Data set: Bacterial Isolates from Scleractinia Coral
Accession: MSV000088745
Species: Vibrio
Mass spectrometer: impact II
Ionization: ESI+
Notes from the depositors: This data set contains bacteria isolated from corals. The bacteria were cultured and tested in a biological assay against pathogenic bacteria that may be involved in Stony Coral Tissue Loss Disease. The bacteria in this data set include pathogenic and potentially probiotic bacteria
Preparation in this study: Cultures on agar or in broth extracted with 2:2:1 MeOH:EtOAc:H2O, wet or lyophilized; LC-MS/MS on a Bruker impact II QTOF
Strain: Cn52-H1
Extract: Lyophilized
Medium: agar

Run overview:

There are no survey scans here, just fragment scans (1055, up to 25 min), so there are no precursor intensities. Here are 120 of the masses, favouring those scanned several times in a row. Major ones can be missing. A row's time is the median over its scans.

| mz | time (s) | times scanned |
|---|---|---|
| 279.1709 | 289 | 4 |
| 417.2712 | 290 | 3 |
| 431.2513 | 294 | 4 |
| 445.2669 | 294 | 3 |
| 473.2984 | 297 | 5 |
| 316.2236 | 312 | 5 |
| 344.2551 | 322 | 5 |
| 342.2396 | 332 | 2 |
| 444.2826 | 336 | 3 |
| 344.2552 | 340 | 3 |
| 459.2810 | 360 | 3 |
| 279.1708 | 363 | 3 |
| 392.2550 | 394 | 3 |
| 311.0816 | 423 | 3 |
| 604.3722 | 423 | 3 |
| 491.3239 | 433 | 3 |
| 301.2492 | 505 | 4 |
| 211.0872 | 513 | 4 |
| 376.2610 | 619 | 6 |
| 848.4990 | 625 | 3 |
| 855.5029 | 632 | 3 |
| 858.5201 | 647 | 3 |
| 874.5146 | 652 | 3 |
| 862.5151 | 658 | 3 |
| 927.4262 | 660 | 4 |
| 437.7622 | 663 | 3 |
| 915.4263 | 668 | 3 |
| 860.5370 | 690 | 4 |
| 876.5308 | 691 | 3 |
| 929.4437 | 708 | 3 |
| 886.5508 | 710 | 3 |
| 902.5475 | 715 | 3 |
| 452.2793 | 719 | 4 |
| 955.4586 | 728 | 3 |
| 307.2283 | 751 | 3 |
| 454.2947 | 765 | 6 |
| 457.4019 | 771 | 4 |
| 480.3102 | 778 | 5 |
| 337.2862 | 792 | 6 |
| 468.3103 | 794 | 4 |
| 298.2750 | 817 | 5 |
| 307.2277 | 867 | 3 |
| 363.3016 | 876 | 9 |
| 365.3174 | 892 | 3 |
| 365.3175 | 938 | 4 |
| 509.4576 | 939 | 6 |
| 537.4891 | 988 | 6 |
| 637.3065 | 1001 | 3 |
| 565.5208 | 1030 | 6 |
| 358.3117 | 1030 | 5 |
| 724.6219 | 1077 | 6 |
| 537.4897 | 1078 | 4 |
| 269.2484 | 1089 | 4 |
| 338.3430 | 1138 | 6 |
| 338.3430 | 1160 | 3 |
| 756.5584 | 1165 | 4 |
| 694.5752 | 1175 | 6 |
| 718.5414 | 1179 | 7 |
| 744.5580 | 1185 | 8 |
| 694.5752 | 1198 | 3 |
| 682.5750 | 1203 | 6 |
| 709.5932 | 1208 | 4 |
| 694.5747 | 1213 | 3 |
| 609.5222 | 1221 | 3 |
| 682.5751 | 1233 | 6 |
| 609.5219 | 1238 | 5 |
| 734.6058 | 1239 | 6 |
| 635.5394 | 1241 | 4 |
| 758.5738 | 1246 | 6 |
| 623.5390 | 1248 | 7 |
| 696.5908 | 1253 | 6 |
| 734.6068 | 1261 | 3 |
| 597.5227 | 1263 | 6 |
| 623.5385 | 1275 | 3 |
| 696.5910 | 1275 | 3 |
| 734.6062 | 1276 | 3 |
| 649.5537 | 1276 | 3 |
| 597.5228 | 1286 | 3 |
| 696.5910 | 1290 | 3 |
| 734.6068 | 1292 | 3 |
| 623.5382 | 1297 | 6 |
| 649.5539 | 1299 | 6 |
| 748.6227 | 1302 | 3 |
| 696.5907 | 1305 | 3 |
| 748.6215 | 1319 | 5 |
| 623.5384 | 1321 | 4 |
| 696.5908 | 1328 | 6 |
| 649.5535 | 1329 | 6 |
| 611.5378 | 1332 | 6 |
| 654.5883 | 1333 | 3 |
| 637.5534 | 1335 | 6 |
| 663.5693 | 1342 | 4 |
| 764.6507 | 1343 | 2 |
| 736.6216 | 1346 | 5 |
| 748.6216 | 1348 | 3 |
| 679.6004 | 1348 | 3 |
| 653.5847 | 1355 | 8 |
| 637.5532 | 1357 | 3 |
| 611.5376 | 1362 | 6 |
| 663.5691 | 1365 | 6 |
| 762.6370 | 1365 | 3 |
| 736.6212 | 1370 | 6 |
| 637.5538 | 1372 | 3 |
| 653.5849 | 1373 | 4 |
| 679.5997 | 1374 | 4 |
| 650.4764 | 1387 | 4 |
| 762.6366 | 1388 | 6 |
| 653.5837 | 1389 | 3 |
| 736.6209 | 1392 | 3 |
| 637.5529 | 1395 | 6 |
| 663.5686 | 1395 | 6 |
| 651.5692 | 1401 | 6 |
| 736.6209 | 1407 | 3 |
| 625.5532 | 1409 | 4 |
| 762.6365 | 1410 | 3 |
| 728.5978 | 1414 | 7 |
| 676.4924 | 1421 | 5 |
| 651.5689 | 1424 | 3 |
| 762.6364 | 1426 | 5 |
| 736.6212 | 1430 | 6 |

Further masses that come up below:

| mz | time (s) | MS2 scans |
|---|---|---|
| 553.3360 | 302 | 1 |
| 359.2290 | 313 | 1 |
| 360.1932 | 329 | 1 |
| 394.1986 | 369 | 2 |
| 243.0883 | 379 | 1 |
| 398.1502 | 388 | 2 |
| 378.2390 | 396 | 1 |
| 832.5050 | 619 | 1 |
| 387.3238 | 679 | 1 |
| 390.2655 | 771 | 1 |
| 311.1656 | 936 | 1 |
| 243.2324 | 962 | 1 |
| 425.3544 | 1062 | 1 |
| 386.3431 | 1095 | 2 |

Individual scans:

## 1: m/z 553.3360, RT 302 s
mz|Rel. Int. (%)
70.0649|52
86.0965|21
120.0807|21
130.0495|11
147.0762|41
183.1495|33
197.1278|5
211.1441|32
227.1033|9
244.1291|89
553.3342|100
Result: [M+H]+ of C26H44N6O7; a weak lead is CC(C)CC(N)C(=O)N1CCCC1C(=O)NC(C(=O)N1CCCC1C(=O)NC(CCC(N)=O)C(=O)O)C(C)C or something close to it. Confidence 0.53.
Peak formulas, by exact mass: 553.3342 precursor; 244.1291 C10H18N3O4+; 211.1441 C11H19N2O2+; 197.1278 C10H17N2O2+; 183.1495 C10H19N2O+; 147.0762 C5H11N2O3+; 130.0495 C5H8NO3+; 120.0807 C8H10N+; 86.0965 C5H12N+; 70.0649 C4H8N+

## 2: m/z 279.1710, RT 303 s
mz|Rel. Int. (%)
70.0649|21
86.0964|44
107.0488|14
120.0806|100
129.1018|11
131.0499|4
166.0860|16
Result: [M+H]+ of C15H22N2O3; a weak lead is H-Leu-Phe-OH, CC(C)CC(N)C(=O)NC(Cc1ccccc1)C(=O)O or something close to it. Confidence 0.68. Class: Carboxylic acids and derivatives.
Candidates for C15H22N2O3 [M+H]+, with the chance of each: 0.31 H-Leu-Phe-OH, CC(C)CC(N)C(=O)NC(Cc1ccccc1)C(=O)O; 0.11 Phenylalanylisoleucine, CCC(C)C(NC(=O)C(N)Cc1ccccc1)C(=O)O; 0.08 H-Ile-Phe, CCC(C)C(N)C(=O)NC(Cc1ccccc1)C(=O)O; 0.03 H-Phe-Leu-OH, CC(C)CC(NC(=O)C(N)Cc1ccccc1)C(=O)O; 0.47 other
Peak formulas, by exact mass: 166.0860 C9H12NO2+ (C6H11NO lost); 131.0499 C9H7O+ (C6H16N2O2 lost); 129.1018 C6H13N2O+ (C9H10O2 lost); 120.0806 C8H10N+ (C7H13NO3 lost); 107.0488 C7H7O+ (C8H16N2O2 lost); 86.0964 C5H12N+ (C10H11NO3 lost); 70.0649 C4H8N+

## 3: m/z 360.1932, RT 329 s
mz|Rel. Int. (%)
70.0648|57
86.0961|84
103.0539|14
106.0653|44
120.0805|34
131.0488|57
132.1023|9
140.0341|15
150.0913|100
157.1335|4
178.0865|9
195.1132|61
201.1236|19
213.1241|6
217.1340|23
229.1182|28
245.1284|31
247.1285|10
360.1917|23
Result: [M+H]+ of C19H25N3O4; a weak lead is Pro-Phe-Pro, O=C(NC(Cc1ccccc1)C(=O)N1CCCC1C(=O)O)C1CCCN1 or something close to it. A better scan would help confirm this. Confidence 0.62.
Peak formulas, by exact mass: 360.1917 precursor; 245.1284 C14H17N2O2+ (C5H9NO2 lost); 229.1182 C10H17N2O4+ (C9H9N lost); 217.1340 C13H17N2O+ (C6H9NO3 lost); 213.1241 C10H17N2O3+ (C9H9NO lost); 201.1236 C9H17N2O3+ (C10H9NO lost); 195.1132 C10H15N2O2+ (C9H11NO2 lost); 178.0865 C10H12NO2+ (C9H14N2O2 lost); 150.0913 C9H12NO+; 140.0341 C6H6NO3+; 132.1023 C6H14NO2+; 131.0488 C9H7O+; 120.0805 C8H10N+; 106.0653 C7H8N+; 103.0539 C8H7+; 86.0961 C5H12N+; 70.0648 C4H8N+

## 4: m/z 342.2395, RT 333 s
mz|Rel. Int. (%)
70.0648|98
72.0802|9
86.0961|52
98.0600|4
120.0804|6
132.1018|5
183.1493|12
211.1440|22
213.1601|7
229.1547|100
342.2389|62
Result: diprotin A, C17H31N3O4, [M+H]+, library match (level 2). SMILES CCC(C)C(N)C(=O)N1CCCC1C(=O)NC(C(=O)O)C(C)CC No standard was run, so an isomer is possible. Class: Organic acids and derivatives / Carboxylic acids and derivatives.
Peak formulas, by exact mass: 342.2389 precursor; 229.1547 C11H21N2O3+ (C6H11NO lost); 211.1440 C11H19N2O2+ (C6H13NO2 lost); 183.1493 C10H19N2O+ (C7H13NO3 lost); 132.1018 C6H14NO2+; 98.0600 C5H8NO+; 86.0961 C5H12N+; 70.0648 C4H8N+

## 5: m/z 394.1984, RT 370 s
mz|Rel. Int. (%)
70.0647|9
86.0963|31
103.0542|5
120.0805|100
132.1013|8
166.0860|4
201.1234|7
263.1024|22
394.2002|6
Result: [M+H]+ of C19H27N3O6; a weak lead is Leu-Asp-Phe, CC(C)CC(N)C(=O)NC(CC(=O)O)C(=O)NC(Cc1ccccc1)C(=O)O or something close to it. Confidence 0.53.
Peak formulas, by exact mass: 394.2002 precursor; 263.1024 C13H15N2O4+ (C6H13NO2 lost); 201.1234 C9H17N2O3+ (C10H11NO3 lost); 166.0860 C9H12NO2+; 132.1013 C6H14NO2+; 120.0805 C8H10N+; 103.0542 C8H7+; 86.0963 C5H12N+; 70.0647 C4H8N+

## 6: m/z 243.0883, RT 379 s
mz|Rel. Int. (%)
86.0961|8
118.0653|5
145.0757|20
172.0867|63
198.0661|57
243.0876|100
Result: [M+H]+ of C12H10N4O2: lumichrome, Cc1cc2nc3[nH]c(=O)[nH]c(=O)c3nc2cc1C. Confidence 0.93. Class: Pteridines and derivatives.
Candidates for C12H10N4O2 [M+H]+, with the chance of each: 0.93 lumichrome, Cc1cc2nc3[nH]c(=O)[nH]c(=O)c3nc2cc1C; 0.07 other
Peak formulas, by exact mass: 243.0876 precursor; 198.0661 C11H8N3O+ (CH3NO lost); 172.0867 C10H10N3+ (C2HNO2 lost); 145.0757 C9H9N2+ (C3H2N2O2 lost); 118.0653 C8H8N+ (C4H3N3O2 lost)

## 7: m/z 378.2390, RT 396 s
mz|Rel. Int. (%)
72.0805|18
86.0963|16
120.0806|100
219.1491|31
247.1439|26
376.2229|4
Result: [M+H]+ of C20H31N3O4; a weak lead is Phe-Leu-Val, CC(C)CC(NC(=O)C(N)Cc1ccccc1)C(=O)NC(C(=O)O)C(C)C or something close to it. Confidence 0.53. Class: Polypeptides.
Peak formulas, by exact mass: 247.1439 C14H19N2O2+ (C6H13NO2 lost); 219.1491 C13H19N2O+ (C7H13NO3 lost); 120.0806 C8H10N+; 86.0963 C5H12N+; 72.0805 C4H10N+

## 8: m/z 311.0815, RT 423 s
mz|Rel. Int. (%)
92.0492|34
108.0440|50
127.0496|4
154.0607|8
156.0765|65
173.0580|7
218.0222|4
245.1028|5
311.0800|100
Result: Level 2: Sulfadimethoxine | C12H14N4O4S | [M+H]+ | n1c(OC)cc(NS(=O)(=O)c2ccc(N)cc2)nc1OC. Class: Benzenoids > Benzene and substituted derivatives.
Peak formulas, by exact mass: 311.0800 precursor; 245.1028 C12H13N4O2+ (H2O2S lost); 218.0222 C6H8N3O4S+ (*S(=O)(=O)Nc1cc(OC)nc(OC)n1); 173.0580 C9H7N3O+•; 156.0765 C6H10N3O2+ (*Nc1cc(OC)nc(OC)n1); 154.0607 C6H8N3O2+ (*Nc1cc(OC)nc(OC)n1); 127.0496 C5H7N2O2+ (C7H8N2O2S lost); 108.0440 C6H6NO+; 92.0492 C6H6N+ (*c1ccc(N)cc1)

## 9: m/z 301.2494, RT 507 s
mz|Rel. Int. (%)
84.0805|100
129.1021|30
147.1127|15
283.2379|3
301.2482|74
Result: Level 3: C16H32N2O3 | [M+H]+ | Lys-C10:0 or isomer | CCCCCCCCCC(=O)NC(CCCCN)C(=O)O The isomer C10:0 N-Acyl Lysine (CCCCCCCCCC(=O)NCCCCC(N)C(=O)O) fits about as well.
Peak formulas, by exact mass: 301.2482 precursor; 283.2379 C16H31N2O2+ (H2O lost); 147.1127 C6H15N2O2+ (C10H18O lost); 129.1021 C6H13N2O+ (C10H20O2 lost); 84.0805 C5H10N+

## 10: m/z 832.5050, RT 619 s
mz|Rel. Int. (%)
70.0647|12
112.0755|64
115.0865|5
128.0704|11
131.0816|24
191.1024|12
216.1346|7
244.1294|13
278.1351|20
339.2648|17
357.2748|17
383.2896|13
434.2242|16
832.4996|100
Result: [M+H]+ of C38H69N7O13; a weak lead is CCCCCCCCCCCCCC(=O)NC(CCCN(O)C(C)=O)C(=O)NC(CCCN(O)C(C)=O)C(=O)NC(CO)C(=O)NC(CCCN(O)C(C)=O)C(=O)O or something close to it. Confidence 0.56. Class: Carboxylic acids and derivatives.
Peak formulas, by exact mass: 832.4996 precursor; 339.2648 C19H35N2O3+; 216.1346 C9H18N3O3+; 191.1024 C7H15N2O4+; 131.0816 C5H11N2O2+; 128.0704 C6H10NO2+; 115.0865 C5H11N2O+; 112.0755 C6H10NO+; 70.0647 C4H8N+

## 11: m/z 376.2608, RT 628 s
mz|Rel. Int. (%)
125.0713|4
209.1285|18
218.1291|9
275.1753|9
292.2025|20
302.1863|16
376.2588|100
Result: Tentatively CC(C)(C)C(=O)Nc1cc(NC(=O)C(C)(C)C)cc(NC(=O)C(C)(C)C)c1 (C21H33N3O3, [M+H]+). Confidence 0.68. Class: Benzene and substituted derivatives.
Candidates for C21H33N3O3 [M+H]+, with the chance of each: 0.68 CC(C)(C)C(=O)Nc1cc(NC(=O)C(C)(C)C)cc(NC(=O)C(C)(C)C)c1; 0.32 other
Peak formulas, by exact mass: 376.2588 precursor; 302.1863 C17H24N3O2+ (C4H10O lost); 292.2025 C16H26N3O2+ (C5H8O lost); 275.1753 C16H23N2O2+ (C5H11NO lost); 218.1291 C12H16N3O+ (C9H18O2 lost); 209.1285 C11H17N2O2+ (C10H17NO lost); 125.0713 C6H9N2O+

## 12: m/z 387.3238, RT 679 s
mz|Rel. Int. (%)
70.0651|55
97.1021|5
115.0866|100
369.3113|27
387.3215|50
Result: [M+H]+ of C21H42N2O4; a weak lead is 3-hydroxyhexadecanoyl ornithine, CCCCCCCCCCCCCC(O)CC(=O)NC(CCCN)C(=O)O or something close to it. Confidence 0.55. Class: Carboxylic acids and derivatives.
Peak formulas, by exact mass: 387.3215 precursor; 369.3113 C21H41N2O3+ (H2O lost); 115.0866 C5H11N2O+; 70.0651 C4H8N+

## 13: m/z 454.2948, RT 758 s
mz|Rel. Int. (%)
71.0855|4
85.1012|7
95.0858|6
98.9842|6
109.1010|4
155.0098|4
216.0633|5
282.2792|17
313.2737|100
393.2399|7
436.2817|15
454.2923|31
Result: Level 3: LPE 16:0 | C21H44NO7P | [M+H]+.
Peak formulas, by exact mass: 454.2923 precursor; 436.2817 C21H43NO6P+ (H2O lost); 393.2399 C19H38O6P+ (C2H7NO lost); 313.2737 C19H37O3+ (C2H8NO4P lost); 282.2792 C18H36NO+ (C3H9O6P lost); 216.0633 C5H15NO6P+; 155.0098 C3H8O5P+; 98.9842 H4O4P+; 95.0858 C7H11+; 85.1012 C6H13+; 71.0855 C5H11+

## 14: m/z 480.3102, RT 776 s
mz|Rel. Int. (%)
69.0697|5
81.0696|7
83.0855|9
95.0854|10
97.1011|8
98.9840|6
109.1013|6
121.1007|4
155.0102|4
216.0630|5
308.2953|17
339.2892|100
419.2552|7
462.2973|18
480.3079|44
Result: Level 3: LPE 18:1 | C23H46NO7P | [M+H]+. The chain is known only by its carbons and double bonds.
Peak formulas, by exact mass: 480.3079 precursor; 462.2973 C23H45NO6P+ (H2O lost); 419.2552 C21H40O6P+ (C2H7NO lost); 339.2892 C21H39O3+ (C2H8NO4P lost); 308.2953 C20H38NO+ (C3H9O6P lost); 216.0630 C5H15NO6P+; 155.0102 C3H8O5P+; 121.1007 C9H13+; 109.1013 C8H13+; 98.9840 H4O4P+; 97.1011 C7H13+; 95.0854 C7H11+; 83.0855 C6H11+; 81.0696 C6H9+; 69.0697 C5H9+

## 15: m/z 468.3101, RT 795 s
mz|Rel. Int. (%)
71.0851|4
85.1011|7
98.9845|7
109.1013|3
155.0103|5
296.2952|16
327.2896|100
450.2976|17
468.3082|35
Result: [M+H]+ of LPE 17:0, C22H46NO7P (rule-based lipid annotation).
Peak formulas, by exact mass: 468.3082 precursor; 450.2976 C22H45NO6P+ (H2O lost); 327.2896 C20H39O3+ (C2H8NO4P lost); 296.2952 C19H38NO+ (C3H9O6P lost); 155.0103 C3H8O5P+; 98.9845 H4O4P+; 85.1011 C6H13+; 71.0851 C5H11+

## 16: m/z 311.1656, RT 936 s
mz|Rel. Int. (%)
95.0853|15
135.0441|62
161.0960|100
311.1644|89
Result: [M+H]+ of C20H22O3: Avobenzone, COc1ccc(C(=O)CC(=O)c2ccc(C(C)(C)C)cc2)cc1. Confidence 0.95. Class: Linear 1,3-diarylpropanoids.
Candidates for C20H22O3 [M+H]+, with the chance of each: 0.95 Avobenzone, COc1ccc(C(=O)CC(=O)c2ccc(C(C)(C)C)cc2)cc1; 0.05 other
Peak formulas, by exact mass: 311.1644 precursor; 161.0960 C11H13O+ (*C(=O)c1ccc(C(C)(C)C)cc1); 135.0441 C8H7O2+ methylenedioxybenzyl or methoxybenzoyl; 95.0853 C7H11+

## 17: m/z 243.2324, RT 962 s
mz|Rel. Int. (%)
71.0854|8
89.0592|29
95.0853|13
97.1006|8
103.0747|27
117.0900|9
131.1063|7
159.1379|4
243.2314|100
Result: [M+H]+ of C15H30O2; probably Pentadecanoic acid, CCCCCCCCCCCCCCC(=O)O or a near isomer. Confidence 0.74. Class: Fatty Acyls.
Candidates for C15H30O2 [M+H]+, with the chance of each: 0.39 Pentadecanoic acid, CCCCCCCCCCCCCCC(=O)O; 0.07 Methyl tetradecanoate, CCCCCCCCCCCCCC(=O)OC; 0.54 other
Peak formulas, by exact mass: 243.2314 precursor; 159.1379 C9H19O2+ (C6H12 lost); 131.1063 C7H15O2+ (C8H16 lost); 117.0900 C6H13O2+ (C9H18 lost); 103.0747 C5H11O2+ (C10H20 lost); 97.1006 C7H13+ (C8H18O2 lost); 95.0853 C7H11+; 71.0854 C5H11+ (C10H20O2 lost)

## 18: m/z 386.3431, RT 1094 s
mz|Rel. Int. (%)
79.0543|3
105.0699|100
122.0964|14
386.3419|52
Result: Tentatively the lipid FA 18:1 amide of phenethylamine (C26H43NO, [M+H]+). Confidence 0.53.
Peak formulas, by exact mass: 386.3419 precursor; 122.0964 C8H12N+; 105.0699 C8H9+

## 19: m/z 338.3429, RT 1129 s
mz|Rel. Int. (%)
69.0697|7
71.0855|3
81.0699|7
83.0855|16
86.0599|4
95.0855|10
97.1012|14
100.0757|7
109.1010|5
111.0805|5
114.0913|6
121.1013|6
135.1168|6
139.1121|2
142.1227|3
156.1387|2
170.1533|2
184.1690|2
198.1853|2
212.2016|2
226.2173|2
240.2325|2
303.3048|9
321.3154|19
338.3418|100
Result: Level 3: C22H43NO | [M+H]+ | FA 22:1 amide or isomer. Belongs to fatty acid amide.
Peak formulas, by exact mass: 338.3418 precursor; 321.3154 C22H41O+ (NH3 lost); 303.3048 C22H39+ (H2O + NH3 lost); 240.2325 C15H30NO+ (C7H14 lost); 212.2016 C13H26NO+ (C9H18 lost); 198.1853 C12H24NO+ (C10H20 lost); 184.1690 C11H22NO+ (C11H22 lost); 170.1533 C10H20NO+ (C12H24 lost); 156.1387 C9H18NO+ (C13H26 lost); 142.1227 C8H16NO+ (C14H28 lost); 139.1121 C9H15O+ (C13H29N lost); 135.1168 C10H15+; 121.1013 C9H13+; 114.0913 C6H12NO+; 111.0805 C7H11O+; 109.1010 C8H13+; 100.0757 C5H10NO+; 97.1012 C7H13+; 95.0855 C7H11+; 86.0599 C4H8NO+; 83.0855 C6H11+; 81.0699 C6H9+; 71.0855 C5H11+; 69.0697 C5H9+

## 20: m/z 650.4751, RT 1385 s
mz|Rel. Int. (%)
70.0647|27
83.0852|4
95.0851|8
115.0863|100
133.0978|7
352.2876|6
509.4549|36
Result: Level 3: PE 29:0 | C34H68NO8P | [M+H]+.
Peak formulas, by exact mass: 509.4549 C32H61O4+ (C2H8NO4P lost); 95.0851 C7H11+; 70.0647 C4H8N+

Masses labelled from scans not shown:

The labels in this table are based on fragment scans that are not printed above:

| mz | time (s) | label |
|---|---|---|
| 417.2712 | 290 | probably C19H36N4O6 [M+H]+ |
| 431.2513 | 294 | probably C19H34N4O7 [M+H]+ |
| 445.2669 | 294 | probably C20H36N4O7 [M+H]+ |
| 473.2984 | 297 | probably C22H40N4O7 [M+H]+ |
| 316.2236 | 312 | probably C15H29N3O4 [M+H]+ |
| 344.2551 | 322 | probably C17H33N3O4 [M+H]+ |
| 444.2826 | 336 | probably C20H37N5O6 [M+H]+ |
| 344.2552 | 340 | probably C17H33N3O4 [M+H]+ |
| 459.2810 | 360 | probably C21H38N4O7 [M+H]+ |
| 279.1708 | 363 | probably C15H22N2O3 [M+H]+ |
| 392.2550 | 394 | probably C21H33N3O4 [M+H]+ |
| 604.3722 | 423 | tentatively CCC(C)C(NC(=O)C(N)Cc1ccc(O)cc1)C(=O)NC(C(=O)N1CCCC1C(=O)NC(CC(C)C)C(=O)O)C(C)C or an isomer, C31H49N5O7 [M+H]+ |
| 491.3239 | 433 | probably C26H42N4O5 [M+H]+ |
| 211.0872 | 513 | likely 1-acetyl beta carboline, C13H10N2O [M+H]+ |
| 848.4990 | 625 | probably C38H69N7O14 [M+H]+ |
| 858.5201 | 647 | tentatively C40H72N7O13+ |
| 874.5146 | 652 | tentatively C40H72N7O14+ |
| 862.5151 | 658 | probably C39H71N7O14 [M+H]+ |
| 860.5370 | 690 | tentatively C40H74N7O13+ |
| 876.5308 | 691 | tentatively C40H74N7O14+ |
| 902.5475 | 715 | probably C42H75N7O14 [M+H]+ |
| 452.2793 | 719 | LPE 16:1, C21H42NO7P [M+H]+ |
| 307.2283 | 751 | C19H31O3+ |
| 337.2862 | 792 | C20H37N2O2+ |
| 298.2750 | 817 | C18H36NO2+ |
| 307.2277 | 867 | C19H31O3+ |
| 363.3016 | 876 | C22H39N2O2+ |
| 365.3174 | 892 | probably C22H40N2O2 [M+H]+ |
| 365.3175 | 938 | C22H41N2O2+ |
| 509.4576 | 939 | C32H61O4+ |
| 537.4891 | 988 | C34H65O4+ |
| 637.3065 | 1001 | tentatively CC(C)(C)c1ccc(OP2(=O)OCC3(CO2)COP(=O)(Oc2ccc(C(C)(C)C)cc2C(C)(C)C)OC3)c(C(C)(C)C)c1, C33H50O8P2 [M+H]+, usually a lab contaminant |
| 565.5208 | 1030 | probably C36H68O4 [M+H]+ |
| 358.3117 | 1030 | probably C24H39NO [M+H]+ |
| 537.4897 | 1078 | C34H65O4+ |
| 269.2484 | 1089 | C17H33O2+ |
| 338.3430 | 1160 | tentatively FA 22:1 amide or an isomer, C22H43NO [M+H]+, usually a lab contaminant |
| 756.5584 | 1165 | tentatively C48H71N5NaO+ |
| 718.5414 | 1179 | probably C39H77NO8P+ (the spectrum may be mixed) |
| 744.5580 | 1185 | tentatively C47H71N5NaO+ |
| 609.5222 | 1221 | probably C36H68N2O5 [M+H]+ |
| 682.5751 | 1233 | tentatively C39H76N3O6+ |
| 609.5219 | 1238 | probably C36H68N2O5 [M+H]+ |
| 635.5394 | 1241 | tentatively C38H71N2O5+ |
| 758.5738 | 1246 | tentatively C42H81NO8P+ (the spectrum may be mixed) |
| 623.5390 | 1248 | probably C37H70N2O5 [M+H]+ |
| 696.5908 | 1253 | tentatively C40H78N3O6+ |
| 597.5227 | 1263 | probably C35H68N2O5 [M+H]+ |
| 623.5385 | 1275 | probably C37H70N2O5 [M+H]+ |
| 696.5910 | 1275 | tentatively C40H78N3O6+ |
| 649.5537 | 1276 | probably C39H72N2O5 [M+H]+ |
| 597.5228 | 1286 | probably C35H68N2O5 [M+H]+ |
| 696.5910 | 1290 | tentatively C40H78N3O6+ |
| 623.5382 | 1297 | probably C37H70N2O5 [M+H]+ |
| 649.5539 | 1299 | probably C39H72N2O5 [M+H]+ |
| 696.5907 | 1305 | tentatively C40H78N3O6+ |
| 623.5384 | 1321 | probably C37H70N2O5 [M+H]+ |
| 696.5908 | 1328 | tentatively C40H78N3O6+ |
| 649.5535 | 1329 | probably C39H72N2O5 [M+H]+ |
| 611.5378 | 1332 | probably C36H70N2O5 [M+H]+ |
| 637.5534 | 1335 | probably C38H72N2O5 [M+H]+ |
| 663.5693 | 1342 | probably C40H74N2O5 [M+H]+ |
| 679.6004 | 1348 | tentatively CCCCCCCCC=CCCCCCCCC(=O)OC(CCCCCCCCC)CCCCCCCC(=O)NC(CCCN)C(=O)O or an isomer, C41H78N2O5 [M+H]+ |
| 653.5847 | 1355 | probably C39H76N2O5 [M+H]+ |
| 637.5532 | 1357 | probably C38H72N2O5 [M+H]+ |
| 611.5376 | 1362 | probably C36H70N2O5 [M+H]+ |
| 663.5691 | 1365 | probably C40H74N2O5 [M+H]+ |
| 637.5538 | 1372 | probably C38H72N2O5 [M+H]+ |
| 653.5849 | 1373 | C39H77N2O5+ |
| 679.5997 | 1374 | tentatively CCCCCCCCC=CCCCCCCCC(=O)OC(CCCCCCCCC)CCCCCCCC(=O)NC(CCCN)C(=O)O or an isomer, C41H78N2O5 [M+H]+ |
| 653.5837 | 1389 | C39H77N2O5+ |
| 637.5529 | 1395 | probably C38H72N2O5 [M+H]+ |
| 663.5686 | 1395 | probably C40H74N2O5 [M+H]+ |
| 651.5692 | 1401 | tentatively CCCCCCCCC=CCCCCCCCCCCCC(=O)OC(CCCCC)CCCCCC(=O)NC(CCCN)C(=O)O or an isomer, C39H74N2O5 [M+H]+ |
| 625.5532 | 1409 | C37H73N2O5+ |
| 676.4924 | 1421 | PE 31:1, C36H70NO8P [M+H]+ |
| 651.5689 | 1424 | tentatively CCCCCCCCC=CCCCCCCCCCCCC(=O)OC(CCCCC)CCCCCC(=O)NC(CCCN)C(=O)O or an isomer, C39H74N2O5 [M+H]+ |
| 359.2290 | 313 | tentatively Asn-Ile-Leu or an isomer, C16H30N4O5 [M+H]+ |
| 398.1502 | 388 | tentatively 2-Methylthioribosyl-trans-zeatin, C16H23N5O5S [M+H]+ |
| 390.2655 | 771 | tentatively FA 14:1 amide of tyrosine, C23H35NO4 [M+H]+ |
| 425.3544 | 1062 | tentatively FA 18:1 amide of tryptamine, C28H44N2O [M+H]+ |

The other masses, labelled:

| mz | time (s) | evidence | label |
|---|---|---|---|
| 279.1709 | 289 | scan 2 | tentatively H-Leu-Phe-OH or an isomer, C15H22N2O3 [M+H]+ |
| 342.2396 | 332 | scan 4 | putatively diprotin A or an isomer, C17H31N3O4 [M+H]+ |
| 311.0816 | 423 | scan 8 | putatively Sulfadimethoxine, C12H14N4O4S [M+H]+, often an added standard |
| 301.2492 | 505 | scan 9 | tentatively Lys-C10:0 or an isomer, C16H32N2O3 [M+H]+ |
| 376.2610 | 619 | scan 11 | tentatively CC(C)(C)C(=O)Nc1cc(NC(=O)C(C)(C)C)cc(NC(=O)C(C)(C)C)c1, C21H33N3O3 [M+H]+, usually a lab contaminant |
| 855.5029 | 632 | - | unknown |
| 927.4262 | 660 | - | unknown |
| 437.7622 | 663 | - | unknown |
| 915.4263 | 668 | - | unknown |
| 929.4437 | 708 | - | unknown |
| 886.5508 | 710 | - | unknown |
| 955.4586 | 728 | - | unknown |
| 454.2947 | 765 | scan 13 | LPE 16:0, C21H44NO7P [M+H]+ |
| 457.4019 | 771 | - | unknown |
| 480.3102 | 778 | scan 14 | LPE 18:1, C23H46NO7P [M+H]+ |
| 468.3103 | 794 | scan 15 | LPE 17:0, C22H46NO7P [M+H]+ |
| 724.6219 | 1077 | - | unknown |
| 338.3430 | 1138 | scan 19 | tentatively FA 22:1 amide or an isomer, C22H43NO [M+H]+, usually a lab contaminant |
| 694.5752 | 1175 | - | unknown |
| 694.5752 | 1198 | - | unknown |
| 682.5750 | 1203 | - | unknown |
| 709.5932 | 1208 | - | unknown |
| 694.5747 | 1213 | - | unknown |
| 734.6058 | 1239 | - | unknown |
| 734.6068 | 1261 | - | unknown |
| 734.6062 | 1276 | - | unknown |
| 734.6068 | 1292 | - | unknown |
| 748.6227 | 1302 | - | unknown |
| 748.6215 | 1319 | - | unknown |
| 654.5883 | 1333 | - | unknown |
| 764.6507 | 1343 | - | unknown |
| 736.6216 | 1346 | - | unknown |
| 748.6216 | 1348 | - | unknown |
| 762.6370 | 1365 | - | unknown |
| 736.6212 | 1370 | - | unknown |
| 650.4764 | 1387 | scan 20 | PE 29:0, C34H68NO8P [M+H]+ |
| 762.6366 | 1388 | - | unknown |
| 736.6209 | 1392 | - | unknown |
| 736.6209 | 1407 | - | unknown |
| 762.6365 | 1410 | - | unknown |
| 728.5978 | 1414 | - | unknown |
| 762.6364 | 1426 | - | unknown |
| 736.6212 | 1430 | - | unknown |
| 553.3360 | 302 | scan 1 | tentatively CC(C)CC(N)C(=O)N1CCCC1C(=O)NC(C(=O)N1CCCC1C(=O)NC(CCC(N)=O)C(=O)O)C(C)C or an isomer, C26H44N6O7 [M+H]+ |
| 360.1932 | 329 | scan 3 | tentatively Pro-Phe-Pro or an isomer, C19H25N3O4 [M+H]+ |
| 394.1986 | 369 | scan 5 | tentatively Leu-Asp-Phe or an isomer, C19H27N3O6 [M+H]+ |
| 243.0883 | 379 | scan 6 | lumichrome, C12H10N4O2 [M+H]+ |
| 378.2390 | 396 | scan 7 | tentatively Phe-Leu-Val or an isomer, C20H31N3O4 [M+H]+ |
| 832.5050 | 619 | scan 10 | tentatively CCCCCCCCCCCCCC(=O)NC(CCCN(O)C(C)=O)C(=O)NC(CCCN(O)C(C)=O)C(=O)NC(CO)C(=O)NC(CCCN(O)C(C)=O)C(=O)O or an isomer, C38H69N7O13 [M+H]+ |
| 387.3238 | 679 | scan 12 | tentatively 3-hydroxyhexadecanoyl ornithine or an isomer, C21H42N2O4 [M+H]+ |
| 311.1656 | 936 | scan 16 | Avobenzone, C20H22O3 [M+H]+ |
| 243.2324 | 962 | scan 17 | likely Pentadecanoic acid or an isomer, C15H30O2 [M+H]+ |
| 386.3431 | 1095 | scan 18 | tentatively FA 18:1 amide of phenethylamine, C26H43NO [M+H]+ |

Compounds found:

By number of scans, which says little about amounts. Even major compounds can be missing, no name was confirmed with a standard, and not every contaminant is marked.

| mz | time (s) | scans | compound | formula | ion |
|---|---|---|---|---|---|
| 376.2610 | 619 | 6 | tentatively CC(C)(C)C(=O)Nc1cc(NC(=O)C(C)(C)C)cc(NC(=O)C(C)(C)C)c1, usually a lab contaminant | C21H33N3O3 | [M+H]+ |
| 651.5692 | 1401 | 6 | tentatively CCCCCCCCC=CCCCCCCCCCCCC(=O)OC(CCCCC)CCCCCC(=O)NC(CCCN)C(=O)O or an isomer | C39H74N2O5 | [M+H]+ |
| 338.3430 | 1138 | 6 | tentatively FA 22:1 amide or an isomer, usually a lab contaminant | C22H43NO | [M+H]+ |
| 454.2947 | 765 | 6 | LPE 16:0 | C21H44NO7P | [M+H]+ |
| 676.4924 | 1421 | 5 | PE 31:1 | C36H70NO8P | [M+H]+ |
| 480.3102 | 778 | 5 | LPE 18:1 | C23H46NO7P | [M+H]+ |
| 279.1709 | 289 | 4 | tentatively H-Leu-Phe-OH or an isomer | C15H22N2O3 | [M+H]+ |
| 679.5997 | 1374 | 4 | tentatively CCCCCCCCC=CCCCCCCCC(=O)OC(CCCCCCCCC)CCCCCCCC(=O)NC(CCCN)C(=O)O or an isomer | C41H78N2O5 | [M+H]+ |
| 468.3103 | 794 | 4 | LPE 17:0 | C22H46NO7P | [M+H]+ |
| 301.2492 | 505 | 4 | tentatively Lys-C10:0 or an isomer | C16H32N2O3 | [M+H]+ |
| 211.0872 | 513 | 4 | likely 1-acetyl beta carboline | C13H10N2O | [M+H]+ |
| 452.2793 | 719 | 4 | LPE 16:1 | C21H42NO7P | [M+H]+ |
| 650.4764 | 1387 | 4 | PE 29:0 | C34H68NO8P | [M+H]+ |
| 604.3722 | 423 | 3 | tentatively CCC(C)C(NC(=O)C(N)Cc1ccc(O)cc1)C(=O)NC(C(=O)N1CCCC1C(=O)NC(CC(C)C)C(=O)O)C(C)C or an isomer | C31H49N5O7 | [M+H]+ |
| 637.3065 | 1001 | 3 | tentatively CC(C)(C)c1ccc(OP2(=O)OCC3(CO2)COP(=O)(Oc2ccc(C(C)(C)C)cc2C(C)(C)C)OC3)c(C(C)(C)C)c1, usually a lab contaminant | C33H50O8P2 | [M+H]+ |
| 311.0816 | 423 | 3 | putatively Sulfadimethoxine, often an added standard | C12H14N4O4S | [M+H]+ |
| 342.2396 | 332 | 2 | putatively diprotin A or an isomer | C17H31N3O4 | [M+H]+ |
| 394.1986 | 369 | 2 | tentatively Leu-Asp-Phe or an isomer | C19H27N3O6 | [M+H]+ |
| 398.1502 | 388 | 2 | tentatively 2-Methylthioribosyl-trans-zeatin | C16H23N5O5S | [M+H]+ |
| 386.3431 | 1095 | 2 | tentatively FA 18:1 amide of phenethylamine | C26H43NO | [M+H]+ |
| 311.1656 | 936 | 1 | Avobenzone | C20H22O3 | [M+H]+ |
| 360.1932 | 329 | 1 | tentatively Pro-Phe-Pro or an isomer | C19H25N3O4 | [M+H]+ |
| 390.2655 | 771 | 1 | tentatively FA 14:1 amide of tyrosine | C23H35NO4 | [M+H]+ |
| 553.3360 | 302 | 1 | tentatively CC(C)CC(N)C(=O)N1CCCC1C(=O)NC(C(=O)N1CCCC1C(=O)NC(CCC(N)=O)C(=O)O)C(C)C or an isomer | C26H44N6O7 | [M+H]+ |
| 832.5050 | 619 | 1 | tentatively CCCCCCCCCCCCCC(=O)NC(CCCN(O)C(C)=O)C(=O)NC(CCCN(O)C(C)=O)C(=O)NC(CO)C(=O)NC(CCCN(O)C(C)=O)C(=O)O or an isomer | C38H69N7O13 | [M+H]+ |
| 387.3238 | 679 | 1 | tentatively 3-hydroxyhexadecanoyl ornithine or an isomer | C21H42N2O4 | [M+H]+ |
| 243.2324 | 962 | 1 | likely Pentadecanoic acid or an isomer | C15H30O2 | [M+H]+ |
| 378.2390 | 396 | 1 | tentatively Phe-Leu-Val or an isomer | C20H31N3O4 | [M+H]+ |
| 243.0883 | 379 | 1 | lumichrome | C12H10N4O2 | [M+H]+ |
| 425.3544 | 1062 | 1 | tentatively FA 18:1 amide of tryptamine | C28H44N2O | [M+H]+ |
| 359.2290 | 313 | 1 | tentatively Asn-Ile-Leu or an isomer | C16H30N4O5 | [M+H]+ |